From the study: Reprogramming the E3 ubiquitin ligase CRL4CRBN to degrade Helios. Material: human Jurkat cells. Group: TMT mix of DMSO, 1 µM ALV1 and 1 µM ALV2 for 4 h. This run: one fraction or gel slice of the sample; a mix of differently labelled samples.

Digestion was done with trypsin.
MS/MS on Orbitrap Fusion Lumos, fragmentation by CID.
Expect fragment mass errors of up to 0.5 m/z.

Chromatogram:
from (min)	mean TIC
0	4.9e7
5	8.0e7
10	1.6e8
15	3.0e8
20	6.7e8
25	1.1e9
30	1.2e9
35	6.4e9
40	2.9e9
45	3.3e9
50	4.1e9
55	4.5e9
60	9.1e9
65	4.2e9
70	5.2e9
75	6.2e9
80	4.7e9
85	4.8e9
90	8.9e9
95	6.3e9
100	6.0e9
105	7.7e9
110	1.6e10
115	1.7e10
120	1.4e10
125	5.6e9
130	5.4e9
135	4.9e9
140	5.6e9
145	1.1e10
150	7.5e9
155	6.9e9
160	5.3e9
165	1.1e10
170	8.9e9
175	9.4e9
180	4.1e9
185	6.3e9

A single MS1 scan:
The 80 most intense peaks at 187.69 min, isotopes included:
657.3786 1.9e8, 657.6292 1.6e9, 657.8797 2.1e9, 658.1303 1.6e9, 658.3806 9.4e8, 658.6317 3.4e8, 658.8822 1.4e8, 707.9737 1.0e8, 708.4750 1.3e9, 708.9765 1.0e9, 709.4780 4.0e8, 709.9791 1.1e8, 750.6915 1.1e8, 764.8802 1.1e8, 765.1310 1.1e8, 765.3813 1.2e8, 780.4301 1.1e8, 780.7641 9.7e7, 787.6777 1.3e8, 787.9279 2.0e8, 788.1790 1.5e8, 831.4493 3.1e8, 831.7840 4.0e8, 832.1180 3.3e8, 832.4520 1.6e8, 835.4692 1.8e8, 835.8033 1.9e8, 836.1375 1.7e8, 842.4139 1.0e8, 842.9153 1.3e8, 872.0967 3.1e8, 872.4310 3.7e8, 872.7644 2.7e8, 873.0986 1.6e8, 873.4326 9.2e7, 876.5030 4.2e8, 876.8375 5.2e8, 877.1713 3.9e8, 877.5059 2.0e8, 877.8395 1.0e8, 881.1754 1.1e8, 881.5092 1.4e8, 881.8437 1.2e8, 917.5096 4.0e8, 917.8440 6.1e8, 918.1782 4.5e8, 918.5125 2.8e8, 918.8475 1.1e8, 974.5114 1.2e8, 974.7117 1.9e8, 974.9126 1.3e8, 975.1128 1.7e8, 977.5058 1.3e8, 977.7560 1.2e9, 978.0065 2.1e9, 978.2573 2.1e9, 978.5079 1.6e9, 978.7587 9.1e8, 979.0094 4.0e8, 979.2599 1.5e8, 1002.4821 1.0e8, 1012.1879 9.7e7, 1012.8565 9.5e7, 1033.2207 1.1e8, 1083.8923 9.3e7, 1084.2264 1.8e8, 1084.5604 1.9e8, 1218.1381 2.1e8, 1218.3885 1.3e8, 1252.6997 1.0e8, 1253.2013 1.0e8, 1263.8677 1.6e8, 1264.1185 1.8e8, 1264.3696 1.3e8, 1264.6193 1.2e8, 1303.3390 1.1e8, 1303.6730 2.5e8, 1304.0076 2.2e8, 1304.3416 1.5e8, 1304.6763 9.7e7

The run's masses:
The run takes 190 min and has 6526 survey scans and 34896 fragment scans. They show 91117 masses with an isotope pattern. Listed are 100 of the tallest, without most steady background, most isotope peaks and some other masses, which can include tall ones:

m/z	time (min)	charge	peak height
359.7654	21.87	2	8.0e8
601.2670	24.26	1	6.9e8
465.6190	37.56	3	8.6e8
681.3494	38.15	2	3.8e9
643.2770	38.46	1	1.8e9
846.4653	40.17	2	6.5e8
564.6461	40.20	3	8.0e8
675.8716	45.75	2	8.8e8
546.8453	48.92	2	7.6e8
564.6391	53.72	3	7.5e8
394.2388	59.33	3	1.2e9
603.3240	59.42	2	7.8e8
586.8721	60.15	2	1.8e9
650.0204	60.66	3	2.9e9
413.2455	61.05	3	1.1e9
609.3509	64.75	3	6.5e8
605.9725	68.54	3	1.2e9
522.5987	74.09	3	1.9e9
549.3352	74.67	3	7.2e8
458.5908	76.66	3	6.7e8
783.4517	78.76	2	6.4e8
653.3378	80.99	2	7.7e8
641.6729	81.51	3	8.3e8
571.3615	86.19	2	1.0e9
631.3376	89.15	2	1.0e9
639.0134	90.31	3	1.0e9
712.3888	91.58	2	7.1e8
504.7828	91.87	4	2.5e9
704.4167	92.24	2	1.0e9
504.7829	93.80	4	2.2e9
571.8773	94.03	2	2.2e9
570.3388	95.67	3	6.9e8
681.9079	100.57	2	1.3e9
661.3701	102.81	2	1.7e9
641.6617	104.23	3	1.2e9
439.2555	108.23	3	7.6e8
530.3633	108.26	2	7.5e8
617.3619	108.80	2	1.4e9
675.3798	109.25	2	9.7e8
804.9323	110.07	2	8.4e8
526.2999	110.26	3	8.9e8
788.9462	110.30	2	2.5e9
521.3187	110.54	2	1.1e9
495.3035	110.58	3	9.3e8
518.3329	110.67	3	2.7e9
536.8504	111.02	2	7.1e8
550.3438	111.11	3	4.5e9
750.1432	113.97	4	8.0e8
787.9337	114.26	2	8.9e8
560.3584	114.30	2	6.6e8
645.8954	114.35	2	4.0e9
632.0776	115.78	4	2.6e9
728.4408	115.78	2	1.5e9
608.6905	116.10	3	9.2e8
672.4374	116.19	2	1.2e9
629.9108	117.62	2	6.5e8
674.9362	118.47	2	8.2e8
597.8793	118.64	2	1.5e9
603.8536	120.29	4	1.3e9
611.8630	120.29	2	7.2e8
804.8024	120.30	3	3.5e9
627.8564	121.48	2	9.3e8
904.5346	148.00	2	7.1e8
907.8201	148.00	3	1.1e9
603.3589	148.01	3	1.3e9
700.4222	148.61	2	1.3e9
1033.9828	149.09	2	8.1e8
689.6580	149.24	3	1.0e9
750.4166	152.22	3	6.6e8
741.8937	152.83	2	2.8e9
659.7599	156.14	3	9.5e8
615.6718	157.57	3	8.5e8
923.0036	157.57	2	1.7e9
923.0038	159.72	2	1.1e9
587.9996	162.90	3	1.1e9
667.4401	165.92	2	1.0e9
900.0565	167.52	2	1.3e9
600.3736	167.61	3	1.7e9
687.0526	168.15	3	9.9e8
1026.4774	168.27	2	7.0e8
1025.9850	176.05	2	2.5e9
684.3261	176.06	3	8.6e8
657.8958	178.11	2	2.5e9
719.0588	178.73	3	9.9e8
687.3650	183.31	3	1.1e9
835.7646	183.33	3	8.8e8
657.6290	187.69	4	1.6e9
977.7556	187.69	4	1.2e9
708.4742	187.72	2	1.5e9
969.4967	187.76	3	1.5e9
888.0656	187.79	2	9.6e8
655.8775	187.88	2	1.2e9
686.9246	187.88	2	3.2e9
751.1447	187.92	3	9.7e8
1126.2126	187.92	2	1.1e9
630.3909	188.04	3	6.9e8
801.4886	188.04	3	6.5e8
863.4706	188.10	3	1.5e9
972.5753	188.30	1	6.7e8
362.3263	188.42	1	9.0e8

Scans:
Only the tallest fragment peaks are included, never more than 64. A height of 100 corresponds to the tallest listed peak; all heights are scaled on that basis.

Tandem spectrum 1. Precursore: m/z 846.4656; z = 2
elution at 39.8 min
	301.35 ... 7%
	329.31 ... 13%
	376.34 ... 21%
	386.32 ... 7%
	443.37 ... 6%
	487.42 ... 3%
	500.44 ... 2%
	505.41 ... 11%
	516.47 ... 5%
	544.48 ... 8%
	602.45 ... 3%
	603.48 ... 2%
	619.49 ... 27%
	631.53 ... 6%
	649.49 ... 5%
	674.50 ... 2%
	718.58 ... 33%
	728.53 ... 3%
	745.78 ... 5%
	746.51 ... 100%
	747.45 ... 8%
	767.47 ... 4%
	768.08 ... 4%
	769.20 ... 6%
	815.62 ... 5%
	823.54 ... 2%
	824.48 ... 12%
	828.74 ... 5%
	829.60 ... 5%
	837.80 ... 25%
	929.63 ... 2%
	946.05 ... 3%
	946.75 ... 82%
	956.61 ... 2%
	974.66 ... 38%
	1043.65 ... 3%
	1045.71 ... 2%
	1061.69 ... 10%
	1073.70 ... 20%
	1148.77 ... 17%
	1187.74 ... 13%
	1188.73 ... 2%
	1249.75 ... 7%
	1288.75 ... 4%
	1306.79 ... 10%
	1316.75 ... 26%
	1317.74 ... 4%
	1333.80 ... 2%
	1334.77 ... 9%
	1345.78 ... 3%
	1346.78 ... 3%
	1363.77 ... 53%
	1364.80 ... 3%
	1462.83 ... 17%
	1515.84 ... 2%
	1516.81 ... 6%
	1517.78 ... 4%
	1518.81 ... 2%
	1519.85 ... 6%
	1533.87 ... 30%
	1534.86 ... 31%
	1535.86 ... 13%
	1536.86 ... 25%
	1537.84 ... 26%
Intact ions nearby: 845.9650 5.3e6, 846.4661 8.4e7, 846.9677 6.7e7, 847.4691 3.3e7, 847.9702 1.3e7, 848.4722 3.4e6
Peptide call: (+229.16)-VGGTSDVEVNEK(+229.16) - 99%
Interpreted peaks:
mz,ion
301.35,a_1
329.31,b_1
376.34,y_1
386.32,b_2
443.37,b_3
487.42,y_2-H2O
505.41,y_2
516.47,a_4
544.48,b_4
602.45,y_3-NH3
619.49,y_3
631.53,b_5
718.58,y_4
728.53,b_6-H2O
746.51,b_6
747.45,b_6 M+1
829.60,y_5-H2O
837.80,prec-H2O^2
929.63,y_6-NH3
946.75,y_6
956.61,b_8-H2O
974.66,b_8
1043.65,y_7-H2O
1045.71,a_9
1061.69,y_7
1073.70,b_9
1148.77,y_8
1187.74,b_10
1188.73,b_10 M+1
1249.75,y_9
1306.79,y_10
1316.75,b_11
1317.74,b_11 M+1
1345.78,y_11-H2O
1363.77,y_11
1364.80,y_11 M+1

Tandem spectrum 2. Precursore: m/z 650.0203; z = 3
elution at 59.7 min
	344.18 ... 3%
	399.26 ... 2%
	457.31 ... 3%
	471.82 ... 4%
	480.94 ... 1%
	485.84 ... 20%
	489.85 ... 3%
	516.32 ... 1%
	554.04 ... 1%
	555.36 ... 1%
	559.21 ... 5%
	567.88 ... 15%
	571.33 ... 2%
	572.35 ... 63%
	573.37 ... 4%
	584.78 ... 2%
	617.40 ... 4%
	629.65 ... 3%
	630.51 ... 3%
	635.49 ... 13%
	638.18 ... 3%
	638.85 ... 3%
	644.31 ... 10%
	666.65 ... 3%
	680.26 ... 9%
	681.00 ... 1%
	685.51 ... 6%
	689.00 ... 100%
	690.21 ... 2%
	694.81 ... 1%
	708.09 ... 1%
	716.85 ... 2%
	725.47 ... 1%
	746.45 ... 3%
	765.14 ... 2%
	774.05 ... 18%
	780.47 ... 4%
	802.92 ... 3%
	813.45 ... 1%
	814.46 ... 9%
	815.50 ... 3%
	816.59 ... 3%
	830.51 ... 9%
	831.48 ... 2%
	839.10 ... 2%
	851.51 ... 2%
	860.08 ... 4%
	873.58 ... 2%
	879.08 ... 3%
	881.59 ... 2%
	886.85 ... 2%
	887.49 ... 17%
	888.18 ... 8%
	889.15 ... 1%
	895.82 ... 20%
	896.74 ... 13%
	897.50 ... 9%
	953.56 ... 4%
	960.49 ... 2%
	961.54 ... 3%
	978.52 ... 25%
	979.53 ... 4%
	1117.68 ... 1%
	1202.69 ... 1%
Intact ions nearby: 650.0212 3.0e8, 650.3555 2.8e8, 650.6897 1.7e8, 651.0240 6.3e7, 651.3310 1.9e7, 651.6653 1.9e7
Peptide call: (+229.16)-NLDIERPTYTNLNR - 99%
Interpreted peaks:
mz,ion
344.18,b_1
457.31,b_2
485.84,b_6^2
489.85,y_8^2
567.88,y_9^2
572.35,b_3
573.37,b_3 M+1
617.40,y_5
644.31,prec-H2O^3
685.51,b_4
689.00,y_11^2
716.85,b_10^2
746.45,y_12^2
774.05,b_11^2
780.47,y_6
802.92,y_13^2
814.46,b_5
815.50,b_5 M+1
830.51,b_12^2
887.49,b_13^2
953.56,b_6-NH3
960.49,y_8-H2O
961.54,y_8-NH3
978.52,y_8
979.53,y_8 M+1

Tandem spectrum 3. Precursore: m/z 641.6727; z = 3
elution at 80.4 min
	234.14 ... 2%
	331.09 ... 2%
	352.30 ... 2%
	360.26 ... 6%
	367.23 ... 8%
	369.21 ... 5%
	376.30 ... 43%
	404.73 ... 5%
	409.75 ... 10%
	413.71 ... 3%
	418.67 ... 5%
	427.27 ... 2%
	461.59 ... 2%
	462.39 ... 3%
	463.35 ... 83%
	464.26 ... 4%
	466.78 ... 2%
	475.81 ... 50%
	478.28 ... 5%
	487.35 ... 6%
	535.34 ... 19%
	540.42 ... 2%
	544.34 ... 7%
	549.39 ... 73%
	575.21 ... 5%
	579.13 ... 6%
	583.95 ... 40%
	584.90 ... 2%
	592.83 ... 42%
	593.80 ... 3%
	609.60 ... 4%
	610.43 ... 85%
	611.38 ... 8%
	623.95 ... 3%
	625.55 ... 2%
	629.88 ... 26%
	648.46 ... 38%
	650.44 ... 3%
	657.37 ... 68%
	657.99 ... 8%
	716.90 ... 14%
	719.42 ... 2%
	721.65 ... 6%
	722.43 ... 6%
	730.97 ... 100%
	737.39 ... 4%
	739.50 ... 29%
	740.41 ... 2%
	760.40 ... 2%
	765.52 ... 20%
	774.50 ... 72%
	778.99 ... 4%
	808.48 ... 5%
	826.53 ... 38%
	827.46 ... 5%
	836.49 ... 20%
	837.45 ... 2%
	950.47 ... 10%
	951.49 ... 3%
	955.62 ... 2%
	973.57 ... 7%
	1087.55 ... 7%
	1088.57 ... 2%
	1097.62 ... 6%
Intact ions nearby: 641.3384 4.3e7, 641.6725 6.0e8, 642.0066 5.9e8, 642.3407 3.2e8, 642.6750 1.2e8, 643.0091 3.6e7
Peptide call: (+229.16)-HPDASVNFSEFSK(+229.16) - 99%
Interpreted peaks:
mz,ion
367.23,b_1
369.21,b_5^2
376.30,y_1
409.75,b_6-H2O^2
418.67,b_6^2
463.35,y_2
466.78,b_7-H2O^2
475.81,b_7^2
487.35,y_6^2
535.34,y_7-H2O^2
544.34,y_7^2
549.39,b_8^2
583.95,b_9-H2O^2
592.83,b_9^2
610.43,y_3
611.38,y_3 M+1
648.46,b_10-H2O^2
650.44,b_4
657.37,b_10^2
737.39,b_5
739.50,y_4
740.41,y_4 M+1
765.52,b_12-H2O^2
774.50,b_12^2
778.99,y_12^2
808.48,y_5-H2O
826.53,y_5
827.46,y_5 M+1
836.49,b_6
837.45,b_6 M+1
950.47,b_7
951.49,b_7 M+1
973.57,y_6
1087.55,y_7
1088.57,y_7 M+1
1097.62,b_8

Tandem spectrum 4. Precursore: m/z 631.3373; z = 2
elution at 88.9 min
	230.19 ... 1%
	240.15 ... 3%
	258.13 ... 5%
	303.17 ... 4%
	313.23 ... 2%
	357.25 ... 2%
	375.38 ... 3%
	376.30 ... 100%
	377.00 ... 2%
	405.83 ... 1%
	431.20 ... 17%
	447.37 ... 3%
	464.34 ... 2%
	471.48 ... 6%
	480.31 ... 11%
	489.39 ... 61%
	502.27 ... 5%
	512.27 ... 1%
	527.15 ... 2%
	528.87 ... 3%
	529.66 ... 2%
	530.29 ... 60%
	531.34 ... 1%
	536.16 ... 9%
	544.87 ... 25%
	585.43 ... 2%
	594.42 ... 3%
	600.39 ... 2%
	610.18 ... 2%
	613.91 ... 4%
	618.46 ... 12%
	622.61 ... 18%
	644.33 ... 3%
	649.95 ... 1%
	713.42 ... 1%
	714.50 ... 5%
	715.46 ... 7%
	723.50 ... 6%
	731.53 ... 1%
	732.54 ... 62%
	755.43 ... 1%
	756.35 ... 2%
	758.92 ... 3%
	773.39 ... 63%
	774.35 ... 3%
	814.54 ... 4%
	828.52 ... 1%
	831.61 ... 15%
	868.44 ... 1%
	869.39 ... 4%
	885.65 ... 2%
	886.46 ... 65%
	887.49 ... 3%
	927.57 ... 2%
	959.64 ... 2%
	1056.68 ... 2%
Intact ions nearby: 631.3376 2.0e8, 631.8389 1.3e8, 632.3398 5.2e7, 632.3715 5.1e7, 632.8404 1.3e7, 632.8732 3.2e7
Peptide call: (+42.01)-MEQVNELK(+229.16) - 99%
Interpreted peaks:
mz,ion
303.17,b_2
376.30,y_1
431.20,b_3
480.31,y_6^2
489.39,y_2
502.27,a_4
530.29,b_4
531.34,b_4 M+1
536.16,y_7-H2O^2
544.87,y_7^2
600.39,y_3-H2O
618.46,y_3
622.61,prec-H2O^2
644.33,b_5
714.50,y_4-H2O
715.46,y_4-NH3
732.54,y_4
773.39,b_6
774.35,b_6 M+1
814.54,y_5-NH3
831.61,y_5
869.39,b_7-NH3
886.46,b_7
887.49,b_7 M+1

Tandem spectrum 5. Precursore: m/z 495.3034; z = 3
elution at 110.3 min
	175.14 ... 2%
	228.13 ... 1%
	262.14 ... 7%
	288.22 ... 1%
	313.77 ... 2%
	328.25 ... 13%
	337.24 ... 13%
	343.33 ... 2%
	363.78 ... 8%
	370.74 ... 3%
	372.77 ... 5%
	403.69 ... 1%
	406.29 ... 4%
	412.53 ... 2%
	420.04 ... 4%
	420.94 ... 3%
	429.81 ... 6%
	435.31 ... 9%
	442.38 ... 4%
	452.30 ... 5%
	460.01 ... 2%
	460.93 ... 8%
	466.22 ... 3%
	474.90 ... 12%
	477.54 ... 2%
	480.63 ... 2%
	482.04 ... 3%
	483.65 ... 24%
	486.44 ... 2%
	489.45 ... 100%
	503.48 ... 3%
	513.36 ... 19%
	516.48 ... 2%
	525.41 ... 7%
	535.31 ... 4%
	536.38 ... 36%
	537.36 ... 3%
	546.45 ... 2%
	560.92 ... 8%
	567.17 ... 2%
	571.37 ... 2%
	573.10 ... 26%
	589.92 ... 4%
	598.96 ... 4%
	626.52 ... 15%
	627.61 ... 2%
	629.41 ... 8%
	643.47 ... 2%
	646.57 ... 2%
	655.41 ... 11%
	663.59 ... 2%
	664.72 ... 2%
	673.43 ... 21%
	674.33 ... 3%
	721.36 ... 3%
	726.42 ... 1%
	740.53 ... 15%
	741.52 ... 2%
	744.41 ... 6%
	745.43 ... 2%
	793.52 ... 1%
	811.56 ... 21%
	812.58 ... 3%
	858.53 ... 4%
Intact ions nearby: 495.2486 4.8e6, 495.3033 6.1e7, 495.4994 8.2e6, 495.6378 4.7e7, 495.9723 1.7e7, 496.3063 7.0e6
Peptide call: (+229.16)-IVALNAHTFLR - 99%
Interpreted peaks:
mz,ion
328.25,y_5-H2O^2
337.24,y_5^2
343.33,b_1
370.74,b_5^2
372.77,y_6^2
406.29,b_6^2
429.81,y_7^2
435.31,y_3
442.38,b_2
474.90,b_7^2
489.45,prec-H2O^3
513.36,b_3
525.41,b_8^2
536.38,y_4
537.36,y_4 M+1
598.96,b_9^2
626.52,b_4
627.61,b_4 M+1
655.41,b_10^2 or y_5-H2O
673.43,y_5
674.33,y_5 M+1
740.53,b_5
741.52,b_5 M+1
744.41,y_6
745.43,y_6 M+1
811.56,b_6
812.58,b_6 M+1
858.53,y_7

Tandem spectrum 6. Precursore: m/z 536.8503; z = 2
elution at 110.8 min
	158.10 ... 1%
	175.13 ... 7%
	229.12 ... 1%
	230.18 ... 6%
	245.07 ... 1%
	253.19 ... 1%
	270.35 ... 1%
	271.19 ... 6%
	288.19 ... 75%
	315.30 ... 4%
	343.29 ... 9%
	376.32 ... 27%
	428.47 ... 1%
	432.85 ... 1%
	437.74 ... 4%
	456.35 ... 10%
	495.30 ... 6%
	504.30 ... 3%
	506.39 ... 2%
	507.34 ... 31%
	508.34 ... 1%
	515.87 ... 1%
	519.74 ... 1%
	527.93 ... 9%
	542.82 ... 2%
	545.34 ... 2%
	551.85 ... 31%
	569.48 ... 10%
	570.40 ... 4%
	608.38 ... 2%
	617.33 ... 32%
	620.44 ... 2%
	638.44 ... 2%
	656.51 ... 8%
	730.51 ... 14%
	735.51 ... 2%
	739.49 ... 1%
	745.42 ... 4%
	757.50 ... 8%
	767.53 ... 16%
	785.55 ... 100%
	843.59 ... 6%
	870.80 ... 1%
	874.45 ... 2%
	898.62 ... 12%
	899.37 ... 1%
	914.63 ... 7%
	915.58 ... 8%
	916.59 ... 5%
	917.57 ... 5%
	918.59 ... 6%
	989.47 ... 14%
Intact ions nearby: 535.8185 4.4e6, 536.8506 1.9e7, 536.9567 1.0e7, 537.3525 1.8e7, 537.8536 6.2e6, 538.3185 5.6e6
Peptide call: (+229.16)-LIISELR - 98%
Interpreted peaks:
mz,ion
175.13,y_1
271.19,y_2-NH3
288.19,y_2
315.30,a_1
343.29,b_1
456.35,b_2
504.30,y_4
527.93,prec-H2O^2
569.48,b_3
570.40,b_3 M+1
617.33,y_5
638.44,b_4-H2O
656.51,b_4
730.51,y_6
757.50,a_5
767.53,b_5-H2O
785.55,b_5
898.62,b_6

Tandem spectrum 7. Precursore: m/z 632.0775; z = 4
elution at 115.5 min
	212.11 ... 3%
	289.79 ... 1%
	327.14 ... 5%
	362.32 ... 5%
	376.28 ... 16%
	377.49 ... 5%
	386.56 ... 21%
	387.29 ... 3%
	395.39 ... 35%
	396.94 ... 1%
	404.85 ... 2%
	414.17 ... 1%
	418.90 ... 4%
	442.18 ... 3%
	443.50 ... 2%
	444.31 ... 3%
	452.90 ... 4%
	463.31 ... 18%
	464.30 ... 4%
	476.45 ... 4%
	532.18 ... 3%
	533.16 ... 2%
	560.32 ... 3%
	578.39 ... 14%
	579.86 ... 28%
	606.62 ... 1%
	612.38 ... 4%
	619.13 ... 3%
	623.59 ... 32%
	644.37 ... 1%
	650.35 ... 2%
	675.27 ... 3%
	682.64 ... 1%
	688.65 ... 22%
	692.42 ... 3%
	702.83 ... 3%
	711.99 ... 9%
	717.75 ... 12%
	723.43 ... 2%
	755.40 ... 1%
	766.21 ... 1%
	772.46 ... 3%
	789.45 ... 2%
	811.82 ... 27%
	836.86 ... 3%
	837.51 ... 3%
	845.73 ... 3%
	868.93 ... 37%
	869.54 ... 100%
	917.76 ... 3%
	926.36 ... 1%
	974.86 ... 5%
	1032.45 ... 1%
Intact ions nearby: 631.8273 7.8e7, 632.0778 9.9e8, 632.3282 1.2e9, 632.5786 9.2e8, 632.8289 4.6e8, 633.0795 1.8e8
Peptide call: (+229.16)-HLNEIDLFHC(+57.02)IDPNDSK(+229.16) - 99%
Interpreted peaks:
mz,ion
362.32,b_4^2
376.28,y_1
395.39,y_5^2
418.90,b_5^2
452.90,y_6^2
463.31,y_2
464.30,y_2 M+1
476.45,b_6^2
560.32,y_3-H2O
578.39,y_3
579.86,b_12^3
688.65,b_15^3
692.42,y_4
717.75,b_16^3
723.43,b_4
772.46,y_5-NH3
789.45,y_5
811.82,b_11^2
845.73,y_12^2
868.93,b_12^2
917.76,b_13^2

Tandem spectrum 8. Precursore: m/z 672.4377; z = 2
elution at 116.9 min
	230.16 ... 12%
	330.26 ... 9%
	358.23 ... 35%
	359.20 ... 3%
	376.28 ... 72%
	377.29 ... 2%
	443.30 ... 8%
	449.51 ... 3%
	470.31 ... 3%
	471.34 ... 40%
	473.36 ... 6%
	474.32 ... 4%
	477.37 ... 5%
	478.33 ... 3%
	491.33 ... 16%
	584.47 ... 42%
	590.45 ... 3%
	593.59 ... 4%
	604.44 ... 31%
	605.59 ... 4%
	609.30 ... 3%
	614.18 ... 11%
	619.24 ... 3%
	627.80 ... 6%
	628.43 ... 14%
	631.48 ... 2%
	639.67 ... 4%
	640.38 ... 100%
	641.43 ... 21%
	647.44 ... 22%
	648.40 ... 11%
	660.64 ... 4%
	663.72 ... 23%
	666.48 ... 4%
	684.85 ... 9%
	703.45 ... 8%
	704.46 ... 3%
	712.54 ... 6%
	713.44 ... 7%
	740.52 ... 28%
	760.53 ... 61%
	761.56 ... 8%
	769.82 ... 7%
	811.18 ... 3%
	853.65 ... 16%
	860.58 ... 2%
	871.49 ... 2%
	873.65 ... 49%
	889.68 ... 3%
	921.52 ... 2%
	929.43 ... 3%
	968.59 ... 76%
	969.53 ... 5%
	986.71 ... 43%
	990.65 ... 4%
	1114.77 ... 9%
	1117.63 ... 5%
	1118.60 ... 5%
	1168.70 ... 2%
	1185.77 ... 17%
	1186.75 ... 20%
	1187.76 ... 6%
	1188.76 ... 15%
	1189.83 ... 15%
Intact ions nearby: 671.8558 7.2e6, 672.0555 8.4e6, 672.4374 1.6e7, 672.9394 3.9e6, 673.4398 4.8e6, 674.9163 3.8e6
Peptide call: (+229.16)-QILGVIDK(+229.16) - 99%
Interpreted peaks:
mz,ion
330.26,a_1
358.23,b_1
376.28,y_1
377.29,y_1 M+1
443.30,a_2
471.34,b_2
473.36,y_2-H2O
491.33,y_2
584.47,b_3
604.44,y_3
605.59,y_3 M+1
663.72,prec-H2O^2
703.45,y_4
704.46,y_4 M+1
712.54,a_5
740.52,b_5
760.53,y_5
761.56,y_5 M+1
853.65,b_6
873.65,y_6
968.59,b_7
969.53,b_7 M+1
986.71,y_7

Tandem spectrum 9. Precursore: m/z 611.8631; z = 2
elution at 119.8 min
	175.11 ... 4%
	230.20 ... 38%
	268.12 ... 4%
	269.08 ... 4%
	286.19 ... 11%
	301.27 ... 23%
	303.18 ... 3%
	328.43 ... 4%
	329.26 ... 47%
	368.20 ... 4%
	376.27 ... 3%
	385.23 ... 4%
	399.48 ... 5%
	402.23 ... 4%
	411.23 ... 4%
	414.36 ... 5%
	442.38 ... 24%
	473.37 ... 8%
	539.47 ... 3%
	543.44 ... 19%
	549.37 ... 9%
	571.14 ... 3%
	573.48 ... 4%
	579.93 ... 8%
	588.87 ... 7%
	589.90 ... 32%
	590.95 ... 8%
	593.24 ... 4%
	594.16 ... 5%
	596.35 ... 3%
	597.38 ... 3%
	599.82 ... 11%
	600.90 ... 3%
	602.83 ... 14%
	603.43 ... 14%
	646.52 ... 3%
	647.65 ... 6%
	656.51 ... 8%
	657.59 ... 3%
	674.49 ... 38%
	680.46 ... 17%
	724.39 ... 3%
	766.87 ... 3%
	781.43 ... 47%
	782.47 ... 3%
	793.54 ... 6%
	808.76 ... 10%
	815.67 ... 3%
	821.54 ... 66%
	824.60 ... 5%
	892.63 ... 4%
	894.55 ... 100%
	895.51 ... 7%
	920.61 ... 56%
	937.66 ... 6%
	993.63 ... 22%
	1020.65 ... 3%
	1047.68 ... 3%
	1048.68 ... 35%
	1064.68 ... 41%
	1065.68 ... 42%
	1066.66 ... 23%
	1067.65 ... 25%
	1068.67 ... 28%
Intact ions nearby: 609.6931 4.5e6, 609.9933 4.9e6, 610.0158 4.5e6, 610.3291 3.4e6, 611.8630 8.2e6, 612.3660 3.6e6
Peptide call: (+229.16)-VITMFVQR - 99%
Interpreted peaks:
mz,ion
175.11,y_1
286.19,y_2-NH3
301.27,a_1
303.18,y_2
329.26,b_1
385.23,y_3-NH3
402.23,y_3
414.36,a_2
442.38,b_2
543.44,b_3
549.37,y_4
602.83,prec-H2O^2
646.52,a_4
656.51,b_4-H2O
657.59,b_4-H2O M+1
674.49,b_4
680.46,y_5
781.43,y_6
782.47,y_6 M+1
793.54,a_5
821.54,b_5
892.63,a_6
894.55,y_7
895.51,y_7 M+1
920.61,b_6
1020.65,a_7
1048.68,b_7

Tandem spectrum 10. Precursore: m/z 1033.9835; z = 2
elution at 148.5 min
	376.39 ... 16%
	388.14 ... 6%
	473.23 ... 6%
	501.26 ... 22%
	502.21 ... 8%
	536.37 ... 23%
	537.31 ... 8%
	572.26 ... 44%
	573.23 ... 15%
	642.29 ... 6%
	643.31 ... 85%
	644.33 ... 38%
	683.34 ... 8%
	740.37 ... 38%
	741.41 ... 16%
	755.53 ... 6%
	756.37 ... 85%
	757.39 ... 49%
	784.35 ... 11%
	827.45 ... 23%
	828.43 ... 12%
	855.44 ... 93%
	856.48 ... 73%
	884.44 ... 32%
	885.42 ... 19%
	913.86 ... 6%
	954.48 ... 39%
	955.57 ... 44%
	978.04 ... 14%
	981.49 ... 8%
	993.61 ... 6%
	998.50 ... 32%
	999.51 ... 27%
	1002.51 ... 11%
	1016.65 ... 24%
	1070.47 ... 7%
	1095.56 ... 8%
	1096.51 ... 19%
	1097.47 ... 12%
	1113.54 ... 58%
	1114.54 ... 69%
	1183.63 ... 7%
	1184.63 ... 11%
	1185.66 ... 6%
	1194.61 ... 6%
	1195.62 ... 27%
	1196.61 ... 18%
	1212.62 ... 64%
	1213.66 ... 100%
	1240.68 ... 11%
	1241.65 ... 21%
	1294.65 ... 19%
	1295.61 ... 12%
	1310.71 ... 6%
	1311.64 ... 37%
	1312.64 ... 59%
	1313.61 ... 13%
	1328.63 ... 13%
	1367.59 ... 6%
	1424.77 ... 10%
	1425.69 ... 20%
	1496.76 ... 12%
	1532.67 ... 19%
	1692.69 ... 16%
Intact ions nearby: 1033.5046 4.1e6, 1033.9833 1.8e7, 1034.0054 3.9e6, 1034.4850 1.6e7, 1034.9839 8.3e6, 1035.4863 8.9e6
Peptide call: (+42.01)-DDDIAALVVDNGSGM(+15.99)C(+57.02)K(+229.16) - 99%
Interpreted peaks:
mz,ion
376.39,y_1
388.14,b_3
473.23,a_4
501.26,b_4
502.21,b_4 M+1
536.37,y_2
537.31,y_2 M+1
572.26,b_5
573.23,b_5 M+1
643.31,b_6
644.33,b_6 M+1
683.34,y_3
740.37,y_4
741.41,y_4 M+1
756.37,b_7
757.39,b_7 M+1
827.45,y_5
828.43,y_5 M+1
855.44,b_8
884.44,y_6
885.42,y_6 M+1
954.48,b_9
955.57,y_16^2
981.49,y_7-NH3
998.50,y_7
1095.56,y_8-H2O
1096.51,y_8-NH3
1097.47,y_8-NH3 M+1
1113.54,y_8
1183.63,b_11
1194.61,y_9-H2O
1195.62,y_9-NH3
1196.61,y_9-NH3 M+1
1212.62,y_9
1240.68,b_12
1294.65,y_10-NH3
1295.61,y_10-NH3 M+1
1310.71,b_13-NH3
1311.64,y_10
1367.59,b_14-NH3
1424.77,y_11

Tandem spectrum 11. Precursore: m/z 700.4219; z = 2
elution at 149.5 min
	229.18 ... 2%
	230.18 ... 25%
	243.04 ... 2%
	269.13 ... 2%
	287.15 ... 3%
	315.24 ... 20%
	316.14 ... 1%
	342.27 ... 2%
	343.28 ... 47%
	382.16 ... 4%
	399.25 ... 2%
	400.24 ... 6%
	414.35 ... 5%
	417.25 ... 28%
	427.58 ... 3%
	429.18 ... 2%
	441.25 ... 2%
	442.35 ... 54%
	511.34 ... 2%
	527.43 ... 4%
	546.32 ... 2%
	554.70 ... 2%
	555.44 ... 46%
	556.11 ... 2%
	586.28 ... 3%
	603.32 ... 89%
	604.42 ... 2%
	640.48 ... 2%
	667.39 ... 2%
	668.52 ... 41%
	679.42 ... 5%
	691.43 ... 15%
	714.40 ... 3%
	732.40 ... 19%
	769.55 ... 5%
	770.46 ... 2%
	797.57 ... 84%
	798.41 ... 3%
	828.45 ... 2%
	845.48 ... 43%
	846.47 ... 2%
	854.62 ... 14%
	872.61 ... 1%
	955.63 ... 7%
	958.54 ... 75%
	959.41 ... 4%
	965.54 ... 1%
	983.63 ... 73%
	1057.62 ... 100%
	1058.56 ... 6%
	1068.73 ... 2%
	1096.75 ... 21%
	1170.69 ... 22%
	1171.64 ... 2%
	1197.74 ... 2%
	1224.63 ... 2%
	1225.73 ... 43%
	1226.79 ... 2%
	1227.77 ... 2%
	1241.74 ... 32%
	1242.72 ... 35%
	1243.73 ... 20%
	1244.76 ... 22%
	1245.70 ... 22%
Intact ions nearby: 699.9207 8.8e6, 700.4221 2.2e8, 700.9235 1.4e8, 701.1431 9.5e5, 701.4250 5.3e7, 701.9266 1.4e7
Peptide call: (+229.16)-LVILEGELER - 99%
Interpreted peaks:
mz,ion
287.15,y_2-NH3
315.24,a_1
343.28,b_1
399.25,y_3-H2O
400.24,y_3-NH3
414.35,a_2
417.25,y_3
442.35,b_2
527.43,a_3
546.32,y_4
555.44,b_3
586.28,y_5-NH3
603.32,y_5
604.42,y_5 M+1
668.52,b_4
691.43,prec-H2O^2
714.40,y_6-H2O
732.40,y_6
769.55,a_5
797.57,b_5
798.41,b_5 M+1
845.48,y_7
846.47,y_7 M+1
854.62,b_6
955.63,a_7
958.54,y_8
959.41,y_8 M+1
983.63,b_7
1057.62,y_9
1058.56,y_9 M+1
1096.75,b_8
1197.74,a_9
1225.73,b_9
1226.79,b_9 M+1

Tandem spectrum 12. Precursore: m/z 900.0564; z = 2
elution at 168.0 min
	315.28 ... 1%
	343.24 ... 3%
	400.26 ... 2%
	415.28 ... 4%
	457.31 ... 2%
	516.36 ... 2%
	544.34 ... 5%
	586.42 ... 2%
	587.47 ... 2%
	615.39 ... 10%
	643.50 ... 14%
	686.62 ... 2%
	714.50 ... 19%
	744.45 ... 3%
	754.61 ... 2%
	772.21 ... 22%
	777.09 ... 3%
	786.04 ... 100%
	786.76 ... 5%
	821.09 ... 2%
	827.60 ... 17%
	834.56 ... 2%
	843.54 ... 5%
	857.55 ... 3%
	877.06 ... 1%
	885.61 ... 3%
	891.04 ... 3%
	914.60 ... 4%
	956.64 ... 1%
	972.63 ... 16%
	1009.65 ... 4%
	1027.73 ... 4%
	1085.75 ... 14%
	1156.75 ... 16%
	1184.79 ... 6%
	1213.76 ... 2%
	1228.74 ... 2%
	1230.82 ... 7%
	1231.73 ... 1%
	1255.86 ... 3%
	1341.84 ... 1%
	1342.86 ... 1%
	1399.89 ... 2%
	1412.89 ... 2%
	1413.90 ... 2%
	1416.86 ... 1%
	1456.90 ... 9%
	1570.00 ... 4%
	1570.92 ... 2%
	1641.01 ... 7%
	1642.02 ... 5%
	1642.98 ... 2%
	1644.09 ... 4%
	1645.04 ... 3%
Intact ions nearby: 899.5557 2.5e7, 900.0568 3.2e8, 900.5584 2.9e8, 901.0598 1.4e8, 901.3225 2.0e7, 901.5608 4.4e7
Peptide call: (+229.16)-LGGSAVISLEGK(+229.16)PL - 99%
Interpreted peaks:
mz,ion
315.28,a_1
343.24,b_1
457.31,b_3
516.36,a_4
544.34,b_4
586.42,y_3
615.39,b_5
643.50,y_4
714.50,b_6
786.04,b_12^2
827.60,b_7
885.61,y_6
891.04,prec-H2O^2
914.60,b_8
972.63,y_7
1009.65,b_9-H2O
1027.73,b_9
1085.75,y_8
1156.75,b_10
1184.79,y_9
1213.76,b_11
1255.86,y_10
1399.89,y_12
1456.90,y_13

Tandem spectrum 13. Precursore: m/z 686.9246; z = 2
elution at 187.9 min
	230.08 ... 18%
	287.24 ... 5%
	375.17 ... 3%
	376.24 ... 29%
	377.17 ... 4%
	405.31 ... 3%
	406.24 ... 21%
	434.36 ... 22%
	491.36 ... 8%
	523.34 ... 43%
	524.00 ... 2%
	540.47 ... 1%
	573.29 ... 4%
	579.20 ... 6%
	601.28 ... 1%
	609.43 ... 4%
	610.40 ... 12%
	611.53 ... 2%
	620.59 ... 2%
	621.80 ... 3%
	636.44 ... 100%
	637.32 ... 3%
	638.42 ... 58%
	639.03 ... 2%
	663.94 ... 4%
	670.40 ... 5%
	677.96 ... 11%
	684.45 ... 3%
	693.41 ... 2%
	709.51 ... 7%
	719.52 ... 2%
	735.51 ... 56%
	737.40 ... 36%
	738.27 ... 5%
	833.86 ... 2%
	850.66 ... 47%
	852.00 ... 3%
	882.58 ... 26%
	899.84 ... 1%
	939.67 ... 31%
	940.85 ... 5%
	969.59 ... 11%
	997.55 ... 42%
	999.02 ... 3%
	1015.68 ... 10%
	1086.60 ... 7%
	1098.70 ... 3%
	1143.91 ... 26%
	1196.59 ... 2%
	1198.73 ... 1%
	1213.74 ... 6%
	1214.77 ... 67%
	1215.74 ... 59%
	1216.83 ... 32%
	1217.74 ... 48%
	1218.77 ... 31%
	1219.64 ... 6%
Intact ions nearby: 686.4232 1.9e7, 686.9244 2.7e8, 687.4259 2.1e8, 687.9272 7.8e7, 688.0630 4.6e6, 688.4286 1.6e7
Peptide call: (+229.16)-GFGFVLFK(+229.16) - 99%
Interpreted peaks:
mz,ion
287.24,b_1
376.24,y_1
377.17,y_1 M+1
406.24,a_2
434.36,b_2
491.36,b_3
523.34,y_2
610.40,a_4
636.44,y_3
637.32,y_3 M+1
638.42,b_4
677.96,prec-H2O^2
709.51,a_5
735.51,y_4
737.40,b_5
738.27,b_5 M+1
850.66,b_6
882.58,y_5
939.67,y_6
940.85,y_6 M+1
969.59,a_7
997.55,b_7
1086.60,y_7

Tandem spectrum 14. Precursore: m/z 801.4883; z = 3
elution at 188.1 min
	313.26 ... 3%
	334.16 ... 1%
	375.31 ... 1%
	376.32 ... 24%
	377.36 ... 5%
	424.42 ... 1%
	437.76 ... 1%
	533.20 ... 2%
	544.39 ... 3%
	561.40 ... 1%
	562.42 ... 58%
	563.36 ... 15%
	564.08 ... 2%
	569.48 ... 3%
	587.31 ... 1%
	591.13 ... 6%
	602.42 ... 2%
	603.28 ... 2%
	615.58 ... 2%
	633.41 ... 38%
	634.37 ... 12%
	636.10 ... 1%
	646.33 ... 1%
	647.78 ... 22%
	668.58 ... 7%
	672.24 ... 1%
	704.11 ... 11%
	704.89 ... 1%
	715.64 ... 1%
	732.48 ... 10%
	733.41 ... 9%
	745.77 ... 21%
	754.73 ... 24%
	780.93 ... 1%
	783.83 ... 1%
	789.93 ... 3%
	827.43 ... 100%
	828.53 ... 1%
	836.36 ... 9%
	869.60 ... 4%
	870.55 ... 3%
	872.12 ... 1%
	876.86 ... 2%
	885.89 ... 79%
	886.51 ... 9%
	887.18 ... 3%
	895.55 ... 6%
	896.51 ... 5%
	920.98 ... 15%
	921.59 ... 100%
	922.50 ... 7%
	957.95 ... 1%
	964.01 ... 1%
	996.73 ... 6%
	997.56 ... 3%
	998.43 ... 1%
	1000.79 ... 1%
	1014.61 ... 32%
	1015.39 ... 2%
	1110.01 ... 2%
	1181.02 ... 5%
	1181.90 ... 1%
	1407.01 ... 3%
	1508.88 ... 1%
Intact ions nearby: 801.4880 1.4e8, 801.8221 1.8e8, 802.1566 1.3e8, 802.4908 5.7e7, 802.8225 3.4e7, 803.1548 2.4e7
Peptide call: (+229.16)-LLIVSNPVDILTYVAWK(+229.16) - 75% / (+229.16)-LIIVSNPVDILTYVAWK(+229.16) - 25%
Mass alone cannot separate the I and L versions.
Interpreted peaks under the best match:
mz,ion
376.32,y_1
377.36,y_1 M+1
544.39,y_2-H2O
562.42,y_2
563.36,y_2 M+1
569.48,b_3
591.13,b_9^2
633.41,y_3
634.37,y_3 M+1
647.78,b_10^2
668.58,b_4
704.11,b_11^2
732.48,y_4
745.77,b_12-H2O^2
754.73,b_12^2
836.36,b_13^2
869.60,b_6
870.55,b_6 M+1
885.89,b_14^2
895.55,y_5
920.98,b_15^2
996.73,y_6
997.56,y_6 M+1
1407.01,b_11

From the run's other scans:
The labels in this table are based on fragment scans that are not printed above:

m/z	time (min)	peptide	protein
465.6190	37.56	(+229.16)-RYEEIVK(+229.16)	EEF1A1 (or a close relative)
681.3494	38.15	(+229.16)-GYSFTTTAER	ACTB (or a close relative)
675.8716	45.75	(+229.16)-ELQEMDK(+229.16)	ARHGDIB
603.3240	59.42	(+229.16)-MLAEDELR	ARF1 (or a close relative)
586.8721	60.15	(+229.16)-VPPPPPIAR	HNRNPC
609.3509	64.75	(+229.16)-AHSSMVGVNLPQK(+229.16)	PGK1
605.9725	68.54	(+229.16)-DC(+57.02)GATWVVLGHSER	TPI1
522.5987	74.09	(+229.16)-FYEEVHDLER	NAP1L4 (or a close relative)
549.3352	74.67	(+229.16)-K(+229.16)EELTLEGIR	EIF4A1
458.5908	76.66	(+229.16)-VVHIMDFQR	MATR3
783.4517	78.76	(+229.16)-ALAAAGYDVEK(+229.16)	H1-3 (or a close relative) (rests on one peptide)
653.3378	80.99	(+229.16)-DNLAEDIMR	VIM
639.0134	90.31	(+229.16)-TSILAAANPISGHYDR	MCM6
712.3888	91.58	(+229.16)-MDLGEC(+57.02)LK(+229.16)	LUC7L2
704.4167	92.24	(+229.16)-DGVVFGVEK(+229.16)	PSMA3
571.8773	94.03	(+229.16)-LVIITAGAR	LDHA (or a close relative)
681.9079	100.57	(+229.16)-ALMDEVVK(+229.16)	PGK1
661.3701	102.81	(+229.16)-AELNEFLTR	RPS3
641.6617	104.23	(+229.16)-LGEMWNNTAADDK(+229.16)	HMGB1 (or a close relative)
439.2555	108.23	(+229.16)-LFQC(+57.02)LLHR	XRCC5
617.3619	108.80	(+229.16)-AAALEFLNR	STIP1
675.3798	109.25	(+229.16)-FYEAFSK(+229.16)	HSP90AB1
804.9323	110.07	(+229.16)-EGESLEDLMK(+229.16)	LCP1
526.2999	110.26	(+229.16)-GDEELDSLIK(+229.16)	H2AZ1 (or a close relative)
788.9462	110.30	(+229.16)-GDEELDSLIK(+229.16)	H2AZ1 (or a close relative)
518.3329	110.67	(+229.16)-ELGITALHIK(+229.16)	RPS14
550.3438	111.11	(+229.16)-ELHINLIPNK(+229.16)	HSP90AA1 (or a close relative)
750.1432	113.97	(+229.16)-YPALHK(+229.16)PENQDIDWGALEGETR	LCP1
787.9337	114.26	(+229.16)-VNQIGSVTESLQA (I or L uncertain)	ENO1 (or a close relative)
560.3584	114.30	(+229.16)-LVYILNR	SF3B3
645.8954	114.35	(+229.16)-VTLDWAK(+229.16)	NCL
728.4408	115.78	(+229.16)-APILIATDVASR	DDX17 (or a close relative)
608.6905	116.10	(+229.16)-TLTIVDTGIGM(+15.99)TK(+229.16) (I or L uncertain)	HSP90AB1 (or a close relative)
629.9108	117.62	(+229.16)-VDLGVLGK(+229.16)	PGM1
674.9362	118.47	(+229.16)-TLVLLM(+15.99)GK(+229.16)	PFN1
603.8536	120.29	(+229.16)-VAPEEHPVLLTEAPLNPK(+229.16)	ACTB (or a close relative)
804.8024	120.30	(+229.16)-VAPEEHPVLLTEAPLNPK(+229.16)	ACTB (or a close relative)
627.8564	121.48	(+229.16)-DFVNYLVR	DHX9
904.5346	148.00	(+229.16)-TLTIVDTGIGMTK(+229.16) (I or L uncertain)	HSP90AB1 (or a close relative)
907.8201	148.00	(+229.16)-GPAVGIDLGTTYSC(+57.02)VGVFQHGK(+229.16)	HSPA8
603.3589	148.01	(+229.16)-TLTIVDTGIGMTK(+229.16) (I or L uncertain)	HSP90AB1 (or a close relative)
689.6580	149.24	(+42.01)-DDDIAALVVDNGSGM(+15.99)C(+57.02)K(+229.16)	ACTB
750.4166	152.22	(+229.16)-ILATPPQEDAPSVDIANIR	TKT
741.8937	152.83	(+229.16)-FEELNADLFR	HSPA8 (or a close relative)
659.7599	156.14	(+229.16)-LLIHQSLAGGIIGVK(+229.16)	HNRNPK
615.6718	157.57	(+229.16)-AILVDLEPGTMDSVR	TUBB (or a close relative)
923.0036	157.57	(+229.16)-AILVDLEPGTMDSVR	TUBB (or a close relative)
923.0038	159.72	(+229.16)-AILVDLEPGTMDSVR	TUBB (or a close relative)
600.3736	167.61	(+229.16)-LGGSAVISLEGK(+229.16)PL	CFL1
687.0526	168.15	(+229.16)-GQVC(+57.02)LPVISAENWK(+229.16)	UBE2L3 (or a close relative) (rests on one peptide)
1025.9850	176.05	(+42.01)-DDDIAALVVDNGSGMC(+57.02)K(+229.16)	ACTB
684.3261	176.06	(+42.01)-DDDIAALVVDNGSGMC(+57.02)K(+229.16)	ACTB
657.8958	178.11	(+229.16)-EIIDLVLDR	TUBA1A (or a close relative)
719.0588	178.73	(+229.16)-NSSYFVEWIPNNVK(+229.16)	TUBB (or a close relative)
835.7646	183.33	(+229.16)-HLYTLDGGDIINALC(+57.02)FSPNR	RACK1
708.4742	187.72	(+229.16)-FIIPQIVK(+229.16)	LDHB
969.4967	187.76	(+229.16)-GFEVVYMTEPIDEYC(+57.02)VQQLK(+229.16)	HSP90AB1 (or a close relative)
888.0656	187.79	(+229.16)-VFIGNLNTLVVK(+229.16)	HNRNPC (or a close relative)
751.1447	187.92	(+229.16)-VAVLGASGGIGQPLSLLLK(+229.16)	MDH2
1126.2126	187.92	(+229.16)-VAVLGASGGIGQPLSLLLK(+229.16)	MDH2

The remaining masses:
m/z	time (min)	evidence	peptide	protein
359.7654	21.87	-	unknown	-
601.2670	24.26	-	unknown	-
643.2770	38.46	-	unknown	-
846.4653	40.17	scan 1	(+229.16)-VGGTSDVEVNEK(+229.16)	HSPD1
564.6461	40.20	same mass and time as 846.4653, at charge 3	(+229.16)-VGGTSDVEVNEK(+229.16)	HSPD1
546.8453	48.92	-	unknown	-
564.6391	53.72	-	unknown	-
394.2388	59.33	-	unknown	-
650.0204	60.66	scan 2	(+229.16)-NLDIERPTYTNLNR	TUBA1A (or a close relative)
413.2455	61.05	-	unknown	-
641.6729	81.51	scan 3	(+229.16)-HPDASVNFSEFSK(+229.16)	HMGB1
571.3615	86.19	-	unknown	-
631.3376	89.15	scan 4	(+42.01)-MEQVNELK(+229.16)	STIP1
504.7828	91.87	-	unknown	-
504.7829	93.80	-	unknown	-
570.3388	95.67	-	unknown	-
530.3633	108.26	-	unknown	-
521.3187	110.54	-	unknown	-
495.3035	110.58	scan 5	(+229.16)-IVALNAHTFLR	FBL (or a close relative)
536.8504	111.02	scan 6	(+229.16)-LIISELR	PSME3 (or a close relative)
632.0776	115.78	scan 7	(+229.16)-HLNEIDLFHC(+57.02)IDPNDSK(+229.16)	PTGES3
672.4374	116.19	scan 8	(+229.16)-QILGVIDK(+229.16)	CAPRIN1
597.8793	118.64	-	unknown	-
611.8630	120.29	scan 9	(+229.16)-VITMFVQR	XRCC5
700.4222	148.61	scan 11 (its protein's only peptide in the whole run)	(+229.16)-LVILEGELER	TPM4 (or a close relative) (rests on one peptide)
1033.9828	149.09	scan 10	(+42.01)-DDDIAALVVDNGSGM(+15.99)C(+57.02)K(+229.16)	ACTB
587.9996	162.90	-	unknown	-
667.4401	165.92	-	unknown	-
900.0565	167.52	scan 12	(+229.16)-LGGSAVISLEGK(+229.16)PL	CFL1
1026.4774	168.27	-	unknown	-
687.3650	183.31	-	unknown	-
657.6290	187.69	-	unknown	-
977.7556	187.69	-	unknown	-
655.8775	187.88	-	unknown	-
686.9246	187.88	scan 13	(+229.16)-GFGFVLFK(+229.16)	HNRNPD (or a close relative)
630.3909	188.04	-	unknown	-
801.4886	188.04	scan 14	(+229.16)-LLIVSNPVDILTYVAWK(+229.16) (I or L uncertain)	LDHA (or a close relative)
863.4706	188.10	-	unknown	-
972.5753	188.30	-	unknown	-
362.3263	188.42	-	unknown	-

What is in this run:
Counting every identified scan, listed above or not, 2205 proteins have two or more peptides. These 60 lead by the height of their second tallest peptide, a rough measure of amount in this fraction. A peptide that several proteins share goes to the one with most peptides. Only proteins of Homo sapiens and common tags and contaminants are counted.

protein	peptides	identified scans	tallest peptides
Actin, cytoplasmic 1 (ACTB, P60709)	18	121	3.8e9 3.5e9 2.5e9
Tubulin alpha-1A chain (TUBA1A, Q71U36) (or a close relative)	13	31	2.9e9 2.5e9 8.5e7
Heat shock protein HSP 90-beta (HSP90AB1, P08238)	27	117	1.5e9 1.3e9 9.7e8
Heat shock cognate 71 kDa protein (HSPA8, P11142)	21	54	2.8e9 1.1e9 1.1e8
Stress-induced-phosphoprotein 1 (STIP1, P31948)	8	32	1.4e9 1.0e9 2.7e7
Tubulin beta chain (TUBB, P07437)	24	94	1.7e9 9.9e8 1.8e8
Heterogeneous nuclear ribonucleoproteins C1/C2 (HNRNPC, P07910)	7	17	1.8e9 9.6e8 3.6e8
Elongation factor 1-alpha 1 (EEF1A1, P68104) (or a close relative)	15	27	2.6e9 8.6e8 6.5e8
High mobility group protein B1 (HMGB1, P09429)	5	32	1.2e9 8.3e8 1.5e7
Plastin-2 (LCP1, P13796)	19	55	8.4e8 8.0e8 1.4e8
X-ray repair cross-complementing protein 5 (XRCC5, P13010)	10	46	7.6e8 7.2e8 1.8e8
Phosphoglycerate kinase 1 (PGK1, P00558)	14	62	1.3e9 6.5e8 6.3e7
L-lactate dehydrogenase A chain (LDHA, P00338)	13	17	2.2e9 6.5e8 1.5e8
Profilin-1 (PFN1, P07737)	8	47	1.6e9 5.9e8 1.9e8
Annexin A6 (ANXA6, P08133)	14	33	1.5e9 5.9e8 4.6e8
Heterogeneous nuclear ribonucleoprotein K (HNRNPK, P61978)	5	13	9.5e8 5.8e8 4.6e7
Splicing factor 3B subunit 3 (SF3B3, Q15393)	7	16	6.6e8 5.5e8 9.9e7
Transitional endoplasmic reticulum ATPase (VCP, P55072)	14	37	8.6e8 5.2e8 2.3e8
Cytosolic acyl coenzyme A thioester hydrolase (ACOT7, O00154)	4	13	6.1e8 5.1e8 4.6e8
DNA replication licensing factor MCM6 (MCM6, Q14566)	8	19	1.0e9 4.7e8 2.8e8
ATP-dependent RNA helicase A (DHX9, Q08211)	14	22	9.3e8 4.5e8 1.8e8
Protein disulfide-isomerase (P4HB, P07237)	5	10	6.0e8 4.5e8 2.1e8
Vimentin (VIM, P08670)	9	31	7.7e8 4.4e8 1.1e7
T-complex protein 1 subunit gamma (CCT3, P49368)	9	25	1.6e9 4.3e8 4.3e7
DNA replication licensing factor MCM4 (MCM4, P33991)	9	13	4.2e8 4.1e8 3.4e7
Triosephosphate isomerase (TPI1, P60174)	3	11	1.2e9 4.1e8 7.2e6
Heat shock protein HSP 90-alpha (HSP90AA1, P07900)	12	35	4.5e9 3.9e8 2.2e7
Sterol carrier protein 2 (SCP2, P22307)	2	4	5.0e8 3.9e8
Nucleolin (NCL, P19338)	12	18	4.0e9 3.8e8 3.9e7
Heterogeneous nuclear ribonucleoprotein M (HNRNPM, P52272)	11	17	5.8e8 3.6e8 6.4e7
Proteasome subunit alpha type-6 (PSMA6, P60900)	3	4	4.5e8 3.6e8 7.0e6
Ubiquitin-like modifier-activating enzyme 1 (UBA1, P22314)	13	22	6.0e8 3.2e8 1.3e8
DNA replication licensing factor MCM7 (MCM7, P33993)	8	14	3.4e8 3.2e8 2.9e8
Bifunctional phosphoribosylaminoimidazole carboxylase/phosphoribosylaminoimidazole succinocarboxamide synthetase (PAICS, P22234)	8	23	8.2e8 3.1e8 2.1e8
Exportin-2 (CSE1L, P55060)	11	15	6.2e8 3.1e8 2.5e8
Scaffold attachment factor B1 (SAFB, Q15424)	6	11	4.3e8 3.1e8 1.2e7
RuvB-like 2 (RUVBL2, Q9Y230)	4	10	3.5e8 2.9e8 3.5e7
WD repeat-containing protein 1 (WDR1, O75083)	13	18	3.3e8 2.7e8 2.4e7
DNA topoisomerase 2-alpha (TOP2A, P11388)	9	15	4.7e8 2.7e8 1.7e8
Hypoxanthine-guanine phosphoribosyltransferase (HPRT1, P00492)	5	10	2.9e8 2.6e8 1.0e8
Eukaryotic translation initiation factor 3 subunit B (EIF3B, P55884)	2	6	3.5e8 2.6e8
Spectrin beta chain, non-erythrocytic 1 (SPTBN1, Q01082)	24	37	3.4e8 2.5e8 2.3e8
ATP-citrate synthase (ACLY, P53396)	10	23	2.7e8 2.5e8 2.2e8
Transketolase (TKT, P29401)	11	19	6.6e8 2.5e8 4.1e7
N-alpha-acetyltransferase 15, NatA auxiliary subunit (NAA15, Q9BXJ9)	5	9	2.9e8 2.5e8 6.8e7
Ras GTPase-activating protein-binding protein 1 (G3BP1, Q13283)	5	10	4.5e8 2.4e8 2.3e6
Leucine-rich repeat-containing protein 59 (LRRC59, Q96AG4)	4	5	2.6e8 2.4e8 1.0e8
Moesin (MSN, P26038)	7	31	4.8e8 2.3e8 1.4e8
Endoplasmin (HSP90B1, P14625)	11	18	4.9e8 2.3e8 2.0e8
Spectrin alpha chain, non-erythrocytic 1 (SPTAN1, Q13813)	20	31	5.0e8 2.2e8 1.6e8
Importin-5 (IPO5, O00410)	13	24	2.5e8 2.2e8 1.7e8
T-complex protein 1 subunit theta (CCT8, P50990)	12	17	2.5e8 2.2e8 4.2e7
Poly [ADP-ribose] polymerase 1 (PARP1, P09874)	9	14	4.5e8 2.2e8 2.1e8
Protein diaphanous homolog 1 (DIAPH1, O60610)	6	12	2.6e8 2.2e8 1.0e8
Staphylococcal nuclease domain-containing protein 1 (SND1, Q7KZF4)	5	7	4.1e8 2.2e8 7.6e6
Transcription intermediary factor 1-beta (TRIM28, Q13263)	8	15	5.8e8 2.1e8 2.0e7
Proliferating cell nuclear antigen (PCNA, P12004)	9	13	5.8e8 2.1e8 4.1e7
26S proteasome non-ATPase regulatory subunit 8 (PSMD8, P48556)	2	2	2.8e8 2.1e8
Heat shock 70 kDa protein 4 (HSPA4, P34932)	11	36	2.6e8 2.0e8 1.4e7
Proteasome activator complex subunit 1 (PSME1, Q06323)	4	11	2.0e8 2.0e8 7.3e7